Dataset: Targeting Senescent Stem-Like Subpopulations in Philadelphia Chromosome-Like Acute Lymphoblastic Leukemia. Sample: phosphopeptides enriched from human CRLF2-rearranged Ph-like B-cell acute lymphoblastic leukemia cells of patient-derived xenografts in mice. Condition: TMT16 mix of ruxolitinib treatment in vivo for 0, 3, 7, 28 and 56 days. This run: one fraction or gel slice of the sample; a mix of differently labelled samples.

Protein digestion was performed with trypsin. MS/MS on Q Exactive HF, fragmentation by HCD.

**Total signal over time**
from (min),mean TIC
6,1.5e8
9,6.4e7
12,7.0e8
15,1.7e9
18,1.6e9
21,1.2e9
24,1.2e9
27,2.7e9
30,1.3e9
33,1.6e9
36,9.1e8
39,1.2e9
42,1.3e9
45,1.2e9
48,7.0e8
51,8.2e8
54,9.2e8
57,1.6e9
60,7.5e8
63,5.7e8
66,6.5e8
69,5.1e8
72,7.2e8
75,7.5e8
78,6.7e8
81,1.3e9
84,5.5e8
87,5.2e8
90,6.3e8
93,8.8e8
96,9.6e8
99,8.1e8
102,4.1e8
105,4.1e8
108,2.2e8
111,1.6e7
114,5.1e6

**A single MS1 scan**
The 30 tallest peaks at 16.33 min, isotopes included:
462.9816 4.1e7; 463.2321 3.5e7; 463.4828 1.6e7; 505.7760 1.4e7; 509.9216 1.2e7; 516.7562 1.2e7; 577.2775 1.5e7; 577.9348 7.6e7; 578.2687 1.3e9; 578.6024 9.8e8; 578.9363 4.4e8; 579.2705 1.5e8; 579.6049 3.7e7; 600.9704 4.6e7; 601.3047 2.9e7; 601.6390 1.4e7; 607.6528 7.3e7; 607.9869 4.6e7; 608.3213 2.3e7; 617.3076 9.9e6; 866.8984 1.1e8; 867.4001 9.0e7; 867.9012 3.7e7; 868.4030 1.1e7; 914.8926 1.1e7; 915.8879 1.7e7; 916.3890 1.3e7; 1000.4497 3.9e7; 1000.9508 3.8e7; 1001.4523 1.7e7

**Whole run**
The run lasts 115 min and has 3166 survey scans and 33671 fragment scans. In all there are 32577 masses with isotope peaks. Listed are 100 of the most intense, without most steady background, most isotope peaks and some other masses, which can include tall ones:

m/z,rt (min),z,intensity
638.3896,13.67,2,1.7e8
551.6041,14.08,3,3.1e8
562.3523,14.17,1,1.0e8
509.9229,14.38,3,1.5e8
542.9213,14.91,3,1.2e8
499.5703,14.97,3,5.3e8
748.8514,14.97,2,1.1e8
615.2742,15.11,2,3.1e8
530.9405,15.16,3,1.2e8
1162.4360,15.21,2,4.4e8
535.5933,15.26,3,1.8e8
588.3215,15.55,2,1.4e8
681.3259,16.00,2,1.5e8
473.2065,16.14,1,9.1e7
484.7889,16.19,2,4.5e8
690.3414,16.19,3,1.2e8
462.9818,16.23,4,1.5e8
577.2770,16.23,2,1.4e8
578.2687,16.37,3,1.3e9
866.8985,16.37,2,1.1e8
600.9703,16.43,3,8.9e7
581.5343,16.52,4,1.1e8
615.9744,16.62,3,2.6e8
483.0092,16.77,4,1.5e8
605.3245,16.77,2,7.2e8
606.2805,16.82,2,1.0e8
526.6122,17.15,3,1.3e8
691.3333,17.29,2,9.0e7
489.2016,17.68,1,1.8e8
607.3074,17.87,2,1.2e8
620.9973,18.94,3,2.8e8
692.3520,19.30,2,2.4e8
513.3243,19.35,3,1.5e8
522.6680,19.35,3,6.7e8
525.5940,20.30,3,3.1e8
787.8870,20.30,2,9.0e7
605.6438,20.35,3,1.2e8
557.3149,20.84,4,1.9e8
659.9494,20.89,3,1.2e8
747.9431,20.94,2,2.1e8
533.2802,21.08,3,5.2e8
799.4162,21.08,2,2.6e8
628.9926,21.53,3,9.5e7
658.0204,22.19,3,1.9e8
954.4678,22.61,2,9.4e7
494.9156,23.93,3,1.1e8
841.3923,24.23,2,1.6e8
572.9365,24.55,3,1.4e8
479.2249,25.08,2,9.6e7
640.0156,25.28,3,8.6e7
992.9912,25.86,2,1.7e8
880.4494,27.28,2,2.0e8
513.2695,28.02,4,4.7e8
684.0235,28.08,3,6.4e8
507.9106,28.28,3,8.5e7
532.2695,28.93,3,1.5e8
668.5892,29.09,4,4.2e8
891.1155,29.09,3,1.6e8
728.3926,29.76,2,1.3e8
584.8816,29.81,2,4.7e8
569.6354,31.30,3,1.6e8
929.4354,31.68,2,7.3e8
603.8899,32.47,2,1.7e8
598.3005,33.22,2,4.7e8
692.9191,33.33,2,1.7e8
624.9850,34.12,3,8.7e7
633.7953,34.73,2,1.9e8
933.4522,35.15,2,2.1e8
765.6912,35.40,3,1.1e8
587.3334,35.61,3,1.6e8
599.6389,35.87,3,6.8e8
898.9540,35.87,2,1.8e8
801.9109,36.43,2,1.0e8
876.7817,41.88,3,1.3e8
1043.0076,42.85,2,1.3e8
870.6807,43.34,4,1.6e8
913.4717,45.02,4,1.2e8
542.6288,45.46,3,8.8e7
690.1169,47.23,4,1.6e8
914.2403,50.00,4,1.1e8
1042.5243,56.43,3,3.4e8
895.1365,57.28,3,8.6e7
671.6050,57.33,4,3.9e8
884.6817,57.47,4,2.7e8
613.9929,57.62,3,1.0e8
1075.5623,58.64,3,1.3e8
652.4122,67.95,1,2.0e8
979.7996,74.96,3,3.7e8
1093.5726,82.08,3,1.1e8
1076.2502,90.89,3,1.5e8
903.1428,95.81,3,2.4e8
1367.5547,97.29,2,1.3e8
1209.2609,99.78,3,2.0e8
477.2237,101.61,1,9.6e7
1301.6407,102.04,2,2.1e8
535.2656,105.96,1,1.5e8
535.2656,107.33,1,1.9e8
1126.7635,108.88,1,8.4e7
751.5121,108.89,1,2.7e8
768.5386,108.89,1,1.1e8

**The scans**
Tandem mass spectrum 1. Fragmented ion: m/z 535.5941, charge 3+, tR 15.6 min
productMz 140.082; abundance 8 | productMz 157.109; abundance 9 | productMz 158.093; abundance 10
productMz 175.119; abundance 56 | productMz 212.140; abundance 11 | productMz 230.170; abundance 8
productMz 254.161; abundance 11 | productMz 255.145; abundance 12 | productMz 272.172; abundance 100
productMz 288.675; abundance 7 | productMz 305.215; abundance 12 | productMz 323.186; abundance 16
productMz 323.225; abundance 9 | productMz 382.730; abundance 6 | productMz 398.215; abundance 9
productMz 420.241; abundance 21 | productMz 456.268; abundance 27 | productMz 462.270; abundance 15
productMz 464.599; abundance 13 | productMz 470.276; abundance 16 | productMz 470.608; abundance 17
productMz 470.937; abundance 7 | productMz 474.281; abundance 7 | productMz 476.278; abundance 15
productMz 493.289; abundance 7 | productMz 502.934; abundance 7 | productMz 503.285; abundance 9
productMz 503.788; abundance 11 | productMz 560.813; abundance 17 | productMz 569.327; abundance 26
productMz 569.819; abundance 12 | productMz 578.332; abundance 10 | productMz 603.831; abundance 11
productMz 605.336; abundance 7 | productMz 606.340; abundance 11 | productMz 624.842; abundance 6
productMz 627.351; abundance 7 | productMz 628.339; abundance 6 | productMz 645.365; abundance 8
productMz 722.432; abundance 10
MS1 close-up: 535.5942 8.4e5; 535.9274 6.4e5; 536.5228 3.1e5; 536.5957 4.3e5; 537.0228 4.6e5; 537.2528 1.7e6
Peptide: (tmtpro)-DRS(ph)PIRGS(ph)PR
ID confidence: 0.99
Identified fragments: 157.109 y1-H2O | 158.093 y1-NH3 | 175.119 y1 | 254.161 y2-H2O | 255.145 y2-NH3 | 272.172 y2 | 288.675 b2 2+ | 305.215 whole tag | 323.186 b3-H3PO4 2+ | 382.730 y7-H3PO4 2+ | 398.215 y4-H3PO4 | 420.241 b1 | 502.934 prec-H3PO4 3+ | 645.365 b3-H3PO4

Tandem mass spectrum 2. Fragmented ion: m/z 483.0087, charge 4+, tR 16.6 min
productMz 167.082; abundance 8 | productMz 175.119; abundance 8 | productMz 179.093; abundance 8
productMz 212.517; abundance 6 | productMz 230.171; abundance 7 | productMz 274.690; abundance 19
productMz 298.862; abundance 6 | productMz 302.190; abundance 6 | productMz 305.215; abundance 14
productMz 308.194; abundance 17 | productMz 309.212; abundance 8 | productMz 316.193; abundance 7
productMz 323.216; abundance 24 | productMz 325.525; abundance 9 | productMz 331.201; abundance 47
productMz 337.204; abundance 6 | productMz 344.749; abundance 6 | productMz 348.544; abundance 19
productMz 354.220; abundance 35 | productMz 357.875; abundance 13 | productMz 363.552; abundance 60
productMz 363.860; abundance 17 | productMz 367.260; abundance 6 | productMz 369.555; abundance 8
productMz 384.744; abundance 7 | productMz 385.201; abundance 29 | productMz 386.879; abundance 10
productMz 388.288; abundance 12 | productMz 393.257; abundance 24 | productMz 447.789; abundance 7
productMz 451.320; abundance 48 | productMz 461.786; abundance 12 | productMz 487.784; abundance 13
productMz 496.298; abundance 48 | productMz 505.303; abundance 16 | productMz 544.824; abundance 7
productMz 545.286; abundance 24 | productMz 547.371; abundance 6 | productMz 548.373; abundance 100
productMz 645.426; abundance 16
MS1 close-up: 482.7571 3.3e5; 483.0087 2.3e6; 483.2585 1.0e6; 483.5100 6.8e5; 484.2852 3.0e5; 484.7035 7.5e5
Peptide: (tmtpro)-RRVS(ph)HS(ph)PPPK(tmtpro)
ID confidence: 0.99
Identified fragments: 274.690 y2 2+ | 305.215 whole tag | 309.212 b2 2+ | 323.216 y3 2+ | 393.257 b4-H3PO4 2+ | 451.320 y1 | 461.786 b5-H3PO4 2+ | 545.286 b6-H3PO4 2+ | 548.373 y2 | 645.426 y3

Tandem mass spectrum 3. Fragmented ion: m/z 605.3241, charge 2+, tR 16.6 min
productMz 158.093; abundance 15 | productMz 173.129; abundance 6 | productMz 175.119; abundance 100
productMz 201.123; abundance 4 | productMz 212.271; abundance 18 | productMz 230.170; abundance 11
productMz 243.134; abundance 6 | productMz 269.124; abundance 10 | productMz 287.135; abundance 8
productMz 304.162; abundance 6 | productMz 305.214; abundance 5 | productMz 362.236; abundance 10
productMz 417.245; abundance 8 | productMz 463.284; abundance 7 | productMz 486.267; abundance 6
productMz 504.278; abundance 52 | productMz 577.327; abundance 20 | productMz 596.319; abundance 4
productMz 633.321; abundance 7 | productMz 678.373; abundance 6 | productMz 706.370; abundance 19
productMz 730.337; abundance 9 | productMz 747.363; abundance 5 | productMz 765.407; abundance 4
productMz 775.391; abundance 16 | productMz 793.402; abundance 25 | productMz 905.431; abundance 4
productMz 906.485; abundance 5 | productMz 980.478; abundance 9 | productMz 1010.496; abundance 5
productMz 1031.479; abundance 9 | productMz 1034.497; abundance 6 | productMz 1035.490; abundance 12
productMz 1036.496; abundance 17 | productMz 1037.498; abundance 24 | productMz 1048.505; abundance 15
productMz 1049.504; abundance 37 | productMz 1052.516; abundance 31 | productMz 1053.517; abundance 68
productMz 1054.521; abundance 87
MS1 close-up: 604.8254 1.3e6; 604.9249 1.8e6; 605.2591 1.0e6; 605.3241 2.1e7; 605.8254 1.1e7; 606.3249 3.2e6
Peptide: (tmtpro)-GTNESLER
ID confidence: 0.99
Identified fragments: 158.093 y1-NH3 | 173.129 int SL-CO | 175.119 y1 | 201.123 int SL | 243.134 int LE | 287.135 y2-NH3 | 304.162 y2 | 305.214 whole tag | 362.236 b1 | 417.245 y3 | 463.284 b2 | 486.267 y4-H2O | 504.278 y4 | 577.327 b3 | 596.319 prec-H2O 2+ | 633.321 y5 | 678.373 a4 | 706.370 b4 | 730.337 y6-NH3 | 747.363 y6 | 765.407 a5 | 775.391 b5-H2O | 793.402 b5 | 906.485 b6

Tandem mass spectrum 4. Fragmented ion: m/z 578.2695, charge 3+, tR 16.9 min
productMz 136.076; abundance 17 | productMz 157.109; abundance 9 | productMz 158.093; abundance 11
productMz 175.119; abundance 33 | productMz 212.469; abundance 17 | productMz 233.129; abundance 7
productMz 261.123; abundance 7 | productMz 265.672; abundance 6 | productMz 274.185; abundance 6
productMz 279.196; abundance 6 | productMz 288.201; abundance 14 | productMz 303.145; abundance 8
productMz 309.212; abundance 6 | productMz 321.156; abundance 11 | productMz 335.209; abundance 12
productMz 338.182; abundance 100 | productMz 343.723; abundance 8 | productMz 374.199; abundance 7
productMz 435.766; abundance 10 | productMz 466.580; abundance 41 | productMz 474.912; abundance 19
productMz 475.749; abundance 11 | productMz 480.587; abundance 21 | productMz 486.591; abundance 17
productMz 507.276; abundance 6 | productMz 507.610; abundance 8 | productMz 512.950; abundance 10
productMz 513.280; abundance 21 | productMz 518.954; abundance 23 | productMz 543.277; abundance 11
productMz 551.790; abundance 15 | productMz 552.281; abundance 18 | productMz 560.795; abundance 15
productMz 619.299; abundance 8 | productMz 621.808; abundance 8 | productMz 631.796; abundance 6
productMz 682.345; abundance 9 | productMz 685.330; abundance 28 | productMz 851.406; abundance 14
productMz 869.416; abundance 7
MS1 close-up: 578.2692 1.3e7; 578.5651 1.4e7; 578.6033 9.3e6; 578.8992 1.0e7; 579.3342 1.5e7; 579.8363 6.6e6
Peptide: (tmtpro)-RRS(ph)PS(ph)PYYSR
ID confidence: 0.85
Identified fragments: 136.076 immonium Y | 157.109 y1-H2O | 158.093 y1-NH3 | 175.119 y1 | 309.212 b2 2+ | 343.723 b3-H3PO4 2+ | 475.749 b5-H3PO4 2+ | 685.330 y5 | 851.406 y7-H3PO4

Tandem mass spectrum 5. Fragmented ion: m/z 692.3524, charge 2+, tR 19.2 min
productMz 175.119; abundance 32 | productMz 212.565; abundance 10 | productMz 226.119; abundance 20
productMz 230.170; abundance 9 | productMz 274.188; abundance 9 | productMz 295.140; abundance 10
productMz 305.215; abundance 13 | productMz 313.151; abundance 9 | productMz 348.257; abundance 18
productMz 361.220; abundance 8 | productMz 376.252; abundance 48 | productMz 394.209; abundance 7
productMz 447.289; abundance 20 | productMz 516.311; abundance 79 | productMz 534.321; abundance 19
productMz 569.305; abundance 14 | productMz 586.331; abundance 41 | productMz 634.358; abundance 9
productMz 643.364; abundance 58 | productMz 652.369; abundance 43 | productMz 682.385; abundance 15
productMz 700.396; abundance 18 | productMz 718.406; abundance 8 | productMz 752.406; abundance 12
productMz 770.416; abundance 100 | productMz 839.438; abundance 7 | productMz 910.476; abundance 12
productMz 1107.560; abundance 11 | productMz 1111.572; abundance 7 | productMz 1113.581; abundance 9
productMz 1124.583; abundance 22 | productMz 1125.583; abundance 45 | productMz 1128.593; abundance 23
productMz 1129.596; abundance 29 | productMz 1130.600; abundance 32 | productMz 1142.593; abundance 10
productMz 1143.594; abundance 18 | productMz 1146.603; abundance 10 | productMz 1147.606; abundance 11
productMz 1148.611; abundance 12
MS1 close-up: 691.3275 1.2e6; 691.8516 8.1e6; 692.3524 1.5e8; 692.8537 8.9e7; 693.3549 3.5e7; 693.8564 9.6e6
Peptide: (tmtpro)-AAS(ph)PSPQSVR
ID confidence: 0.60
Also possible: (tmtpro)-AASPS(ph)PQSVR (0.35)
The site of the modification is ambiguous.
Identified fragments for the first candidate: 175.119 y1 | 226.119 int PQ | 274.188 y2 | 295.140 int SPQ-H2O | 305.215 whole tag | 313.151 int SPQ | 348.257 a1 | 361.220 y3 | 376.252 b1 | 447.289 b2 | 516.311 b3-H3PO4 | 569.305 y5-NH3 | 586.331 y5 | 643.364 prec-H3PO4 2+ | 700.396 b5-H3PO4 | 752.406 y7-H2O | 770.416 y7 | 839.438 y8-H3PO4 | 910.476 y9-H3PO4

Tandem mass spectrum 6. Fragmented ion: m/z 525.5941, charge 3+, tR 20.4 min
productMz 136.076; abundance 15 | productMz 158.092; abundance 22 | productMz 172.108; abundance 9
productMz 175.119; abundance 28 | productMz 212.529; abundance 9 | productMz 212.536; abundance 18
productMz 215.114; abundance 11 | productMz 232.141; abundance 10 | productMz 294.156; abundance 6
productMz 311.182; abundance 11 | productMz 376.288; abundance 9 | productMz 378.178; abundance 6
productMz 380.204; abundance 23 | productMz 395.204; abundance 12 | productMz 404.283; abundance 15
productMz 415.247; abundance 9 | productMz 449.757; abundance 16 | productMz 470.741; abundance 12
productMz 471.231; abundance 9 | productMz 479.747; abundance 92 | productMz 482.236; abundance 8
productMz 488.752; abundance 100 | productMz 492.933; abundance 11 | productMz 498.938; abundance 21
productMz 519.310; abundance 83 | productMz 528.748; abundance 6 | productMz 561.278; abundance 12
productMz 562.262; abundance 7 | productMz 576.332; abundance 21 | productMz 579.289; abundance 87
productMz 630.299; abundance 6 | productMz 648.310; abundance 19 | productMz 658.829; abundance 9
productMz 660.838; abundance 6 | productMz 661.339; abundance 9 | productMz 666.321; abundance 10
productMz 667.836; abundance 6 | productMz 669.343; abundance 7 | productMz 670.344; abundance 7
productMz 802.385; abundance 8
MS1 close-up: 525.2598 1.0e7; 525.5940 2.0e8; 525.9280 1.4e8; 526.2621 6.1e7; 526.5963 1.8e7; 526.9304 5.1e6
Peptide: (tmtpro)-VDGPRS(ph)PSYGR
ID confidence: 0.99
Identified fragments: 136.076 immonium Y | 158.092 y1-NH3 | 175.119 y1 | 215.114 y2-NH3 | 232.141 y2 | 311.182 int GPR | 376.288 a1 | 378.178 y3-NH3 | 395.204 y3 | 404.283 b1 | 415.247 b5 2+ | 449.757 b6-H3PO4 2+ | 479.747 y9-H3PO4 2+ | 482.236 y4 | 492.933 prec-H3PO4 3+ | 519.310 b2 | 561.278 y5-H2O | 562.262 y5-NH3 | 576.332 b3 | 579.289 y5 | 648.310 y6-H3PO4

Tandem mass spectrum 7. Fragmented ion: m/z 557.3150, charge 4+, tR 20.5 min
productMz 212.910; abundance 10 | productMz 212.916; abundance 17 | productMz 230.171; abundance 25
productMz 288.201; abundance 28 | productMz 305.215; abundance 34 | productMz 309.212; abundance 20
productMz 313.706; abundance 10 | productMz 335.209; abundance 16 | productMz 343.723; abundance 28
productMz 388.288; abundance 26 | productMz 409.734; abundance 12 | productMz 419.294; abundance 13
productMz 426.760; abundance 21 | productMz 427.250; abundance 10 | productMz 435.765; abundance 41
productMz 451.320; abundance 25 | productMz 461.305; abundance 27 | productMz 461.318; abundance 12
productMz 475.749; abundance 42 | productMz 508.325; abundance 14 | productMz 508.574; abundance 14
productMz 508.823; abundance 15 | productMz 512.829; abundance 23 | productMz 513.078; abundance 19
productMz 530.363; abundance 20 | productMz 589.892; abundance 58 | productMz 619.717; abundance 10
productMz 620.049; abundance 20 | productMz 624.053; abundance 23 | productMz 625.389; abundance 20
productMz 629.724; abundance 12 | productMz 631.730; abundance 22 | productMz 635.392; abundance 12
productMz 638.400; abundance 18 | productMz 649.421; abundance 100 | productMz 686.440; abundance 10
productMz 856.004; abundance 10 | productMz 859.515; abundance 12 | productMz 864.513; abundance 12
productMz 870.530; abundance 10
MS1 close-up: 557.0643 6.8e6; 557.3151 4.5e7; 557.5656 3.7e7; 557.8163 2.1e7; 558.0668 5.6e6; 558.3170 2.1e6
Peptide: (tmtpro)-RRS(ph)PS(ph)PK(tmtpro)PTK(tmtpro)
ID confidence: 0.99
Identified fragments: 305.215 whole tag | 309.212 b2 2+ | 343.723 b3-H3PO4 2+ | 451.320 y1 | 461.318 b1 | 475.749 b5-H3PO4 2+ | 589.892 y5 2+ | 649.421 y3 | 686.440 b3-H3PO4

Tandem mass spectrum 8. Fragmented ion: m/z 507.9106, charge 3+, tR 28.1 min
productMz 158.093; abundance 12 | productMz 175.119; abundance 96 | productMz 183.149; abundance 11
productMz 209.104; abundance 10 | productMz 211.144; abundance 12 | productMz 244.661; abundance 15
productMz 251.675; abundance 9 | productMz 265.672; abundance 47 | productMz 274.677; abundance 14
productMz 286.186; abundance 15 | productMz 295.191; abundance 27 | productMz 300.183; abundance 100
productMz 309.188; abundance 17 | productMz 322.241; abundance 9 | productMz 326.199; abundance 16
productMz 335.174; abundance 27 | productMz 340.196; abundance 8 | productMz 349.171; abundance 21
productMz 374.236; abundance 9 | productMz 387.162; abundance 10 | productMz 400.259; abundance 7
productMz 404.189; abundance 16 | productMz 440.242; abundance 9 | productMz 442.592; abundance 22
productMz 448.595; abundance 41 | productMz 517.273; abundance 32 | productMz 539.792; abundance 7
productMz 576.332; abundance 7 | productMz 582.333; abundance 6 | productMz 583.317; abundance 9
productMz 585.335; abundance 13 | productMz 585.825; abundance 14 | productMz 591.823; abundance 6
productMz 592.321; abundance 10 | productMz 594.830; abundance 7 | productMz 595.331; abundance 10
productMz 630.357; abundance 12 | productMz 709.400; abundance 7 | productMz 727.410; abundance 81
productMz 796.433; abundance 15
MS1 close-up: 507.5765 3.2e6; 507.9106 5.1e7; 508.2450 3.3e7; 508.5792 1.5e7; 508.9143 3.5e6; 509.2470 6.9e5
Peptide: (tmtpro)-S(ph)RS(ph)PLLNDR
ID confidence: 0.99
Identified fragments: 158.093 y1-NH3 | 175.119 y1 | 183.149 int PL-CO | 211.144 int PL | 265.672 b2-H3PO4 2+ | 349.171 b3-H3PO4 2+ | 387.162 y3-NH3 | 404.189 y3 | 517.273 y4 | 630.357 y5 | 709.400 y6-H2O | 727.410 y6 | 796.433 y7-H3PO4

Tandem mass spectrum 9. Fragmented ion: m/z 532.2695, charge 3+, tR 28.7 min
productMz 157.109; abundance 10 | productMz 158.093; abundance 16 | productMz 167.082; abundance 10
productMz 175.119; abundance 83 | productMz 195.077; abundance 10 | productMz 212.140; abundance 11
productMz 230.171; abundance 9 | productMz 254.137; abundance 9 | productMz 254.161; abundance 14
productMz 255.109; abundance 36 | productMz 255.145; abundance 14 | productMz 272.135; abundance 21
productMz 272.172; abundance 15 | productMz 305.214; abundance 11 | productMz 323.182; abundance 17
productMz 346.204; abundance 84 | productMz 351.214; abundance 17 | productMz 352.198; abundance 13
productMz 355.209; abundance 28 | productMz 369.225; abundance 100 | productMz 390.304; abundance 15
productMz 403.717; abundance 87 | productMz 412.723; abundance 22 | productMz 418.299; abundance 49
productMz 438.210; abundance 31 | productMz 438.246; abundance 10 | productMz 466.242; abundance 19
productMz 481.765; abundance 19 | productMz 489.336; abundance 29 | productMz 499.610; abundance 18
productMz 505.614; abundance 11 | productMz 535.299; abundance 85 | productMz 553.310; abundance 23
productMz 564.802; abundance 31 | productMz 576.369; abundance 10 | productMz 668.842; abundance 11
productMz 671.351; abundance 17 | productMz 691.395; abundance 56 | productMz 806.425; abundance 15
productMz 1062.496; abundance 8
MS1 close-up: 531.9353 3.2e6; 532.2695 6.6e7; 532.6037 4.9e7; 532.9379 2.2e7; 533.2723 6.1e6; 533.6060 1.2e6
Peptide: (tmtpro)-LASDDRPS(ph)PPR
ID confidence: 0.99
Identified fragments: 157.109 y1-H2O | 158.093 y1-NH3 | 175.119 y1 | 254.161 y2-H2O | 255.145 y2-NH3 | 272.135 int DR | 272.172 y2 | 305.214 whole tag | 346.204 y6-H3PO4 2+ | 351.214 y3-H2O | 352.198 y3-NH3 | 369.225 y3 | 390.304 a1 | 403.717 y7-H3PO4 2+ | 418.299 b1 | 438.246 y4-H3PO4 | 481.765 b6 2+ | 489.336 b2 | 499.610 prec-H3PO4 3+ | 535.299 y5-H3PO4 | 564.802 b8-H3PO4 2+ | 576.369 b3 | 691.395 b4 | 806.425 b5

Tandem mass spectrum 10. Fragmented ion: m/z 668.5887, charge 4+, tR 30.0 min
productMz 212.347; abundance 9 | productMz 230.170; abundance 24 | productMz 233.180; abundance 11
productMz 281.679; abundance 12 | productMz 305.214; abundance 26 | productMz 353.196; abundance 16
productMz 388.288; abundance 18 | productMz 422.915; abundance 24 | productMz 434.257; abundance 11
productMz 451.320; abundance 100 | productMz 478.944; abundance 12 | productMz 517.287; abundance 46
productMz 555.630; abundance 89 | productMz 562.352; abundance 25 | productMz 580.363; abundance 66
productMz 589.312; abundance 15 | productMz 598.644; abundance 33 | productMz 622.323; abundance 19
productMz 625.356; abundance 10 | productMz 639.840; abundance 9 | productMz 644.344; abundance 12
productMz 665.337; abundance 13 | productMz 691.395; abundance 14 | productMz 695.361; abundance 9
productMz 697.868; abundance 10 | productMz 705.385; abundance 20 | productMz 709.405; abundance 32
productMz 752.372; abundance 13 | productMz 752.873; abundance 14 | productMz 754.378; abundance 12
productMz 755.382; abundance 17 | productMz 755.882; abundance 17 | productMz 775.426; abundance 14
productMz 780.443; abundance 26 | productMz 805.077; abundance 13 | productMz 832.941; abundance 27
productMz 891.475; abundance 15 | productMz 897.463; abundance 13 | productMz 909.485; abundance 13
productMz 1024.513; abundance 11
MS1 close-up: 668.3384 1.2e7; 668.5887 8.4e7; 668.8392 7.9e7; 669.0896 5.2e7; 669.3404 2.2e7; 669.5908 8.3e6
Peptide: (tmtpro)-ERDK(tmtpro)EVS(ph)DDEAEEK(tmtpro)
ID confidence: 0.99
Identified fragments: 281.679 y2-H2O 2+ | 305.214 whole tag | 353.196 b3 2+ | 422.915 b5 3+ | 434.257 b1 | 451.320 y1 | 562.352 y2-H2O | 580.363 y2 | 625.356 b5-NH3 2+ | 691.395 y3-H2O | 705.385 b3 | 709.405 y3 | 775.426 b8-H3PO4 2+ | 780.443 y4 | 832.941 b9-H3PO4 2+ | 891.475 y5-H2O | 897.463 b10-H3PO4 2+ | 909.485 y5 | 1024.513 y6

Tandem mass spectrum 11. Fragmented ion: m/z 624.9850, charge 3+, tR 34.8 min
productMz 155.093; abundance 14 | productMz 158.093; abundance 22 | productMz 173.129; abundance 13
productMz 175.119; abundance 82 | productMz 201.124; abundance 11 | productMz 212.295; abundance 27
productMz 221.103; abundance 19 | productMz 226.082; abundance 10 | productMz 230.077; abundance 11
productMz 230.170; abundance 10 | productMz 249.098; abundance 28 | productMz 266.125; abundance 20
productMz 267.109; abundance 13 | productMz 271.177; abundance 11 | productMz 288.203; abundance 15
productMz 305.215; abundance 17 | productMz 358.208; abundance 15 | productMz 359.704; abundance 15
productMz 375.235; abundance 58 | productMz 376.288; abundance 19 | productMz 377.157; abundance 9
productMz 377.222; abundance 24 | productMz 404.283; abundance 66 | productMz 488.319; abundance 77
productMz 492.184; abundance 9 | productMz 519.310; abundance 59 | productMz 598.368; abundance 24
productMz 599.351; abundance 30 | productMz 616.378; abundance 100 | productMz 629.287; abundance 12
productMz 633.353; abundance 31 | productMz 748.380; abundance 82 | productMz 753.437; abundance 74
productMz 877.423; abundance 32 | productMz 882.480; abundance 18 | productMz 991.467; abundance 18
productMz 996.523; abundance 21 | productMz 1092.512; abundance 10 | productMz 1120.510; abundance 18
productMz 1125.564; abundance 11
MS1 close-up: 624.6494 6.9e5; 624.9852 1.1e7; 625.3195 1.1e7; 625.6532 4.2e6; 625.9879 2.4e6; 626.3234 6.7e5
Peptide: (tmtpro)-VDNDENEHQLSLR
ID confidence: 0.99
Identified fragments: 158.093 y1-NH3 | 173.129 int LS-CO | 175.119 y1 | 201.124 int LS | 230.077 int DN | 249.098 int EH-H2O | 266.125 int HQ | 267.109 int EH | 271.177 y2-NH3 | 288.203 y2 | 305.215 whole tag | 358.208 y3-NH3 | 375.235 y3 | 376.288 a1 | 377.222 y6 2+ | 404.283 b1 | 488.319 y4 | 519.310 b2 | 598.368 y5-H2O | 599.351 y5-NH3 | 616.378 y5 | 629.287 b8 2+ | 633.353 b3 | 748.380 b4 | 753.437 y6 | 877.423 b5 | 882.480 y7 | 991.467 b6 | 996.523 y8 | 1092.512 a7 | 1120.510 b7 | 1125.564 y9

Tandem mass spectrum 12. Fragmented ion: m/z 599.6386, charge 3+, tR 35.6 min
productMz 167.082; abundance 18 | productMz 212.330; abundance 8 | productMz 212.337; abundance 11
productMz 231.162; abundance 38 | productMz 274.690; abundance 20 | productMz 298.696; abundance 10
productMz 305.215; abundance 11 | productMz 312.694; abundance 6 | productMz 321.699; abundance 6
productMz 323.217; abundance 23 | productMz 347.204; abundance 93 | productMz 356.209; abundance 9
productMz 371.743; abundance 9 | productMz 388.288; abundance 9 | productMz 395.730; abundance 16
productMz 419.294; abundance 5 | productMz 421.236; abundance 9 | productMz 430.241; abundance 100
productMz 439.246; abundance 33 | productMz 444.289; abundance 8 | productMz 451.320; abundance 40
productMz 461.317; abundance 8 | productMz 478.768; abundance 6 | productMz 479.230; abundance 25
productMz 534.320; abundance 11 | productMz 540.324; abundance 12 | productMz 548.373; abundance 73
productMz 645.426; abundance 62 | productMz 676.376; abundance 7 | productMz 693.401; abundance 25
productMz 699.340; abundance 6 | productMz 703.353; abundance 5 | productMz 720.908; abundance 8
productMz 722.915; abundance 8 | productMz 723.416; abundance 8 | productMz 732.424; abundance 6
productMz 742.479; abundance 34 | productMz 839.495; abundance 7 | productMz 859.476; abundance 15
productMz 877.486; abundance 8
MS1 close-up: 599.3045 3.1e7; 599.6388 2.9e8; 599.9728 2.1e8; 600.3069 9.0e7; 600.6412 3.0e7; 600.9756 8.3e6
Peptide: (tmtpro)-RYS(ph)PS(ph)PPPK(tmtpro)
ID confidence: 0.99
Identified fragments: 231.162 b1 2+ | 274.690 y2 2+ | 305.215 whole tag | 312.694 b2 2+ | 323.217 y3 2+ | 347.204 b3-H3PO4 2+ | 371.743 y4 2+ | 395.730 b4-H3PO4 2+ | 451.320 y1 | 461.317 b1 | 479.230 b5-H3PO4 2+ | 548.373 y2 | 645.426 y3 | 693.401 b3-H3PO4 | 742.479 y4

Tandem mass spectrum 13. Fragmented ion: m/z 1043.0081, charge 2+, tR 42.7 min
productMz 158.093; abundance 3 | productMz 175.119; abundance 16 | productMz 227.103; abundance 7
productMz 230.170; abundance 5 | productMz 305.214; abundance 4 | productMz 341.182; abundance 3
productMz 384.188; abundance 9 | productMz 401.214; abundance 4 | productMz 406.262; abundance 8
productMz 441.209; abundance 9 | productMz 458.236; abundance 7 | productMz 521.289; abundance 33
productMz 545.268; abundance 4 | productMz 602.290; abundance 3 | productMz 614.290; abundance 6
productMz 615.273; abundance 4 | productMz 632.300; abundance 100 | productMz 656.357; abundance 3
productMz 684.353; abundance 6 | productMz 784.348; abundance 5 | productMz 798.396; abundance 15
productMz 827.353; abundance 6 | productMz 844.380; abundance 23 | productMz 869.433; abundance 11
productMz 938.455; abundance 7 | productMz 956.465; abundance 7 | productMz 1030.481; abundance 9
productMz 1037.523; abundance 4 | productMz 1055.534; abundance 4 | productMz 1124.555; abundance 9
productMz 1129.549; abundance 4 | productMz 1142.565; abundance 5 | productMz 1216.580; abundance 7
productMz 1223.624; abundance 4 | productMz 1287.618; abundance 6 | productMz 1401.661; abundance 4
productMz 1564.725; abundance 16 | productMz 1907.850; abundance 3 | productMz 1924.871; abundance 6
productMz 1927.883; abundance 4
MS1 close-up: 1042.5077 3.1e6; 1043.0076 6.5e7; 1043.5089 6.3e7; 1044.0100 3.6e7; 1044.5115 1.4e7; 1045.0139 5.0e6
Peptide: (tmtpro)-TDYNASVSVPDSSGPER
ID confidence: 0.99
Identified fragments: 158.093 y1-NH3 | 175.119 y1 | 227.103 int PE | 305.214 whole tag | 384.188 y3-NH3 | 401.214 y3 | 406.262 b1 | 441.209 y4-NH3 | 458.236 y4 | 521.289 b2 | 545.268 y5 | 614.290 y6-H2O | 615.273 y6-NH3 | 632.300 y6 | 656.357 a3 | 684.353 b3 | 798.396 b4 | 827.353 y8-NH3 | 844.380 y8 | 869.433 b5 | 938.455 b6-H2O | 956.465 b6 | 1030.481 y10 | 1037.523 b7-H2O | 1055.534 b7 | 1124.555 b8-H2O | 1129.549 y11 | 1142.565 b8 | 1216.580 y12 | 1223.624 b9-H2O | 1287.618 y13 | 1401.661 y14 | 1564.725 y15

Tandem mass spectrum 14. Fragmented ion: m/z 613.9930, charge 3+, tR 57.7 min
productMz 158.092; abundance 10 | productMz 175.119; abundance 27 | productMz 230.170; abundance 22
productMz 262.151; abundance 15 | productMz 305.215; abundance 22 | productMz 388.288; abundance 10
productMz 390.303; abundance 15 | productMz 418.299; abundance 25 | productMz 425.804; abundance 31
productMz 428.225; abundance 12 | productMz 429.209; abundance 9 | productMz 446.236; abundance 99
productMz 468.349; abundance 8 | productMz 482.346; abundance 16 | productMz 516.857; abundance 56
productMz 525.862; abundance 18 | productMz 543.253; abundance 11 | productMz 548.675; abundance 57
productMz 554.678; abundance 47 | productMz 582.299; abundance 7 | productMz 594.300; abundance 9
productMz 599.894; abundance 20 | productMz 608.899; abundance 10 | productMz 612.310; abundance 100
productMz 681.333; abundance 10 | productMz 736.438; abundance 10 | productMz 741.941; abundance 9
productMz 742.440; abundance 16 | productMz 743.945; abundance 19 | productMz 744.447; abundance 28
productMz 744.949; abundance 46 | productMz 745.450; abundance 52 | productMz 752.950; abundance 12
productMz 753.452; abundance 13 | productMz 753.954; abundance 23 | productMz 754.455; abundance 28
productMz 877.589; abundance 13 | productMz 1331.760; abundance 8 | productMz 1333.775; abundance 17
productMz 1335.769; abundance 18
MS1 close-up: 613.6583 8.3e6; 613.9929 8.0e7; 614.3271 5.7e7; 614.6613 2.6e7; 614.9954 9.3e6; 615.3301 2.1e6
Peptide: (tmtpro)-LK(tmtpro)LS(ph)PS(ph)PSSR
ID confidence: 0.98
Identified fragments: 158.092 y1-NH3 | 175.119 y1 | 262.151 y2 | 305.215 whole tag | 390.303 a1 | 418.299 b1 | 425.804 b2 2+ | 428.225 y4-H2O | 429.209 y4-NH3 | 446.236 y4 | 482.346 b3 2+ | 516.857 b4-H3PO4 2+ | 612.310 y6-H3PO4

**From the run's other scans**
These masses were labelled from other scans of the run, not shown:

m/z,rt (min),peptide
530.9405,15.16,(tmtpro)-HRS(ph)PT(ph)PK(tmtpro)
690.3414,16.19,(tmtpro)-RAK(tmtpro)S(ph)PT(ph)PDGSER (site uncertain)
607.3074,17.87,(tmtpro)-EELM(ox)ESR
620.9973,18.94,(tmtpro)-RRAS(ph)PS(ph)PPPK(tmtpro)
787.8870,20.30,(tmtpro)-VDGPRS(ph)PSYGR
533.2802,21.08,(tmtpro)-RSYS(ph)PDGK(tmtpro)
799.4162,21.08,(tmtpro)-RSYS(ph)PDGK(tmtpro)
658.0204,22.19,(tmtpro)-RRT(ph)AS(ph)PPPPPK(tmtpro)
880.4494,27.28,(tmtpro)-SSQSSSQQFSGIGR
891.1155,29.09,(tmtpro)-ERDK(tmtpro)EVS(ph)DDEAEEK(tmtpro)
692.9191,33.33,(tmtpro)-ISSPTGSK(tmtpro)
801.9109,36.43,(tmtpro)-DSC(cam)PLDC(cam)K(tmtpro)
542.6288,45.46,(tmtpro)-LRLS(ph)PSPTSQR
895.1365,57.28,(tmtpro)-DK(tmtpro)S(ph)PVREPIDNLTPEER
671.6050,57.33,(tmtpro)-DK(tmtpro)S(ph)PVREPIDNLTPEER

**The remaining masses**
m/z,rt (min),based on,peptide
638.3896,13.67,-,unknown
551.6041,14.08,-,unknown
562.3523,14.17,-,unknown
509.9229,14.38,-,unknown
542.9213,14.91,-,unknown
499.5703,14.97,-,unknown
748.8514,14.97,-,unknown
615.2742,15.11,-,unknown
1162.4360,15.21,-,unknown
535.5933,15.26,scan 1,(tmtpro)-DRS(ph)PIRGS(ph)PR
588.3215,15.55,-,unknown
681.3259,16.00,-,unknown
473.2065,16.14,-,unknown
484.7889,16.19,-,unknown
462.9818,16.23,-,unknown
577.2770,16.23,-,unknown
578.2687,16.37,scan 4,(tmtpro)-RRS(ph)PS(ph)PYYSR
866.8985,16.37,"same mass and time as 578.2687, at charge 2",(tmtpro)-RRS(ph)PS(ph)PYYSR
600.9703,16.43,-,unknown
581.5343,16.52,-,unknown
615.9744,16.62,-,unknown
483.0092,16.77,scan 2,(tmtpro)-RRVS(ph)HS(ph)PPPK(tmtpro)
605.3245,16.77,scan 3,(tmtpro)-GTNESLER
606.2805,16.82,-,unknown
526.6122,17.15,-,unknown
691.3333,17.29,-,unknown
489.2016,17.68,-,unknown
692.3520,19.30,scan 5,(tmtpro)-AAS(ph)PSPQSVR (site uncertain)
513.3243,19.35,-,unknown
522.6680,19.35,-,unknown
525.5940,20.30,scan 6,(tmtpro)-VDGPRS(ph)PSYGR
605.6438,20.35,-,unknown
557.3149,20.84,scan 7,(tmtpro)-RRS(ph)PS(ph)PK(tmtpro)PTK(tmtpro)
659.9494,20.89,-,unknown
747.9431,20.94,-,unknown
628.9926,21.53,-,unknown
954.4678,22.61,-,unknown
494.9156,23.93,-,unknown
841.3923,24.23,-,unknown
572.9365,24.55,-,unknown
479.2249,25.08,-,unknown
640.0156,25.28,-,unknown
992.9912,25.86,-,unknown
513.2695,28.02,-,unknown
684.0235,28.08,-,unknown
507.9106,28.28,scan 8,(tmtpro)-S(ph)RS(ph)PLLNDR
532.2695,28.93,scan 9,(tmtpro)-LASDDRPS(ph)PPR
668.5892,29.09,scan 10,(tmtpro)-ERDK(tmtpro)EVS(ph)DDEAEEK(tmtpro)
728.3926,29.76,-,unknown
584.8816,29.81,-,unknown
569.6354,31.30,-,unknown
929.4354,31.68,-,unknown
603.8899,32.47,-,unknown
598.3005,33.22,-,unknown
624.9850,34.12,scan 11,(tmtpro)-VDNDENEHQLSLR
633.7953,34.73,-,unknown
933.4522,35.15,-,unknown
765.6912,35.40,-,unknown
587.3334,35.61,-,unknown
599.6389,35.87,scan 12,(tmtpro)-RYS(ph)PS(ph)PPPK(tmtpro)
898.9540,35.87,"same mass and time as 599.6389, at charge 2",(tmtpro)-RYS(ph)PS(ph)PPPK(tmtpro)
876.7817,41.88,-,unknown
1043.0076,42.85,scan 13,(tmtpro)-TDYNASVSVPDSSGPER
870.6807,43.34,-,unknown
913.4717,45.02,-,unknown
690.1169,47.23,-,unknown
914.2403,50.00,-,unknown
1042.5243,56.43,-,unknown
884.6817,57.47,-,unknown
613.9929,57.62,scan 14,(tmtpro)-LK(tmtpro)LS(ph)PS(ph)PSSR
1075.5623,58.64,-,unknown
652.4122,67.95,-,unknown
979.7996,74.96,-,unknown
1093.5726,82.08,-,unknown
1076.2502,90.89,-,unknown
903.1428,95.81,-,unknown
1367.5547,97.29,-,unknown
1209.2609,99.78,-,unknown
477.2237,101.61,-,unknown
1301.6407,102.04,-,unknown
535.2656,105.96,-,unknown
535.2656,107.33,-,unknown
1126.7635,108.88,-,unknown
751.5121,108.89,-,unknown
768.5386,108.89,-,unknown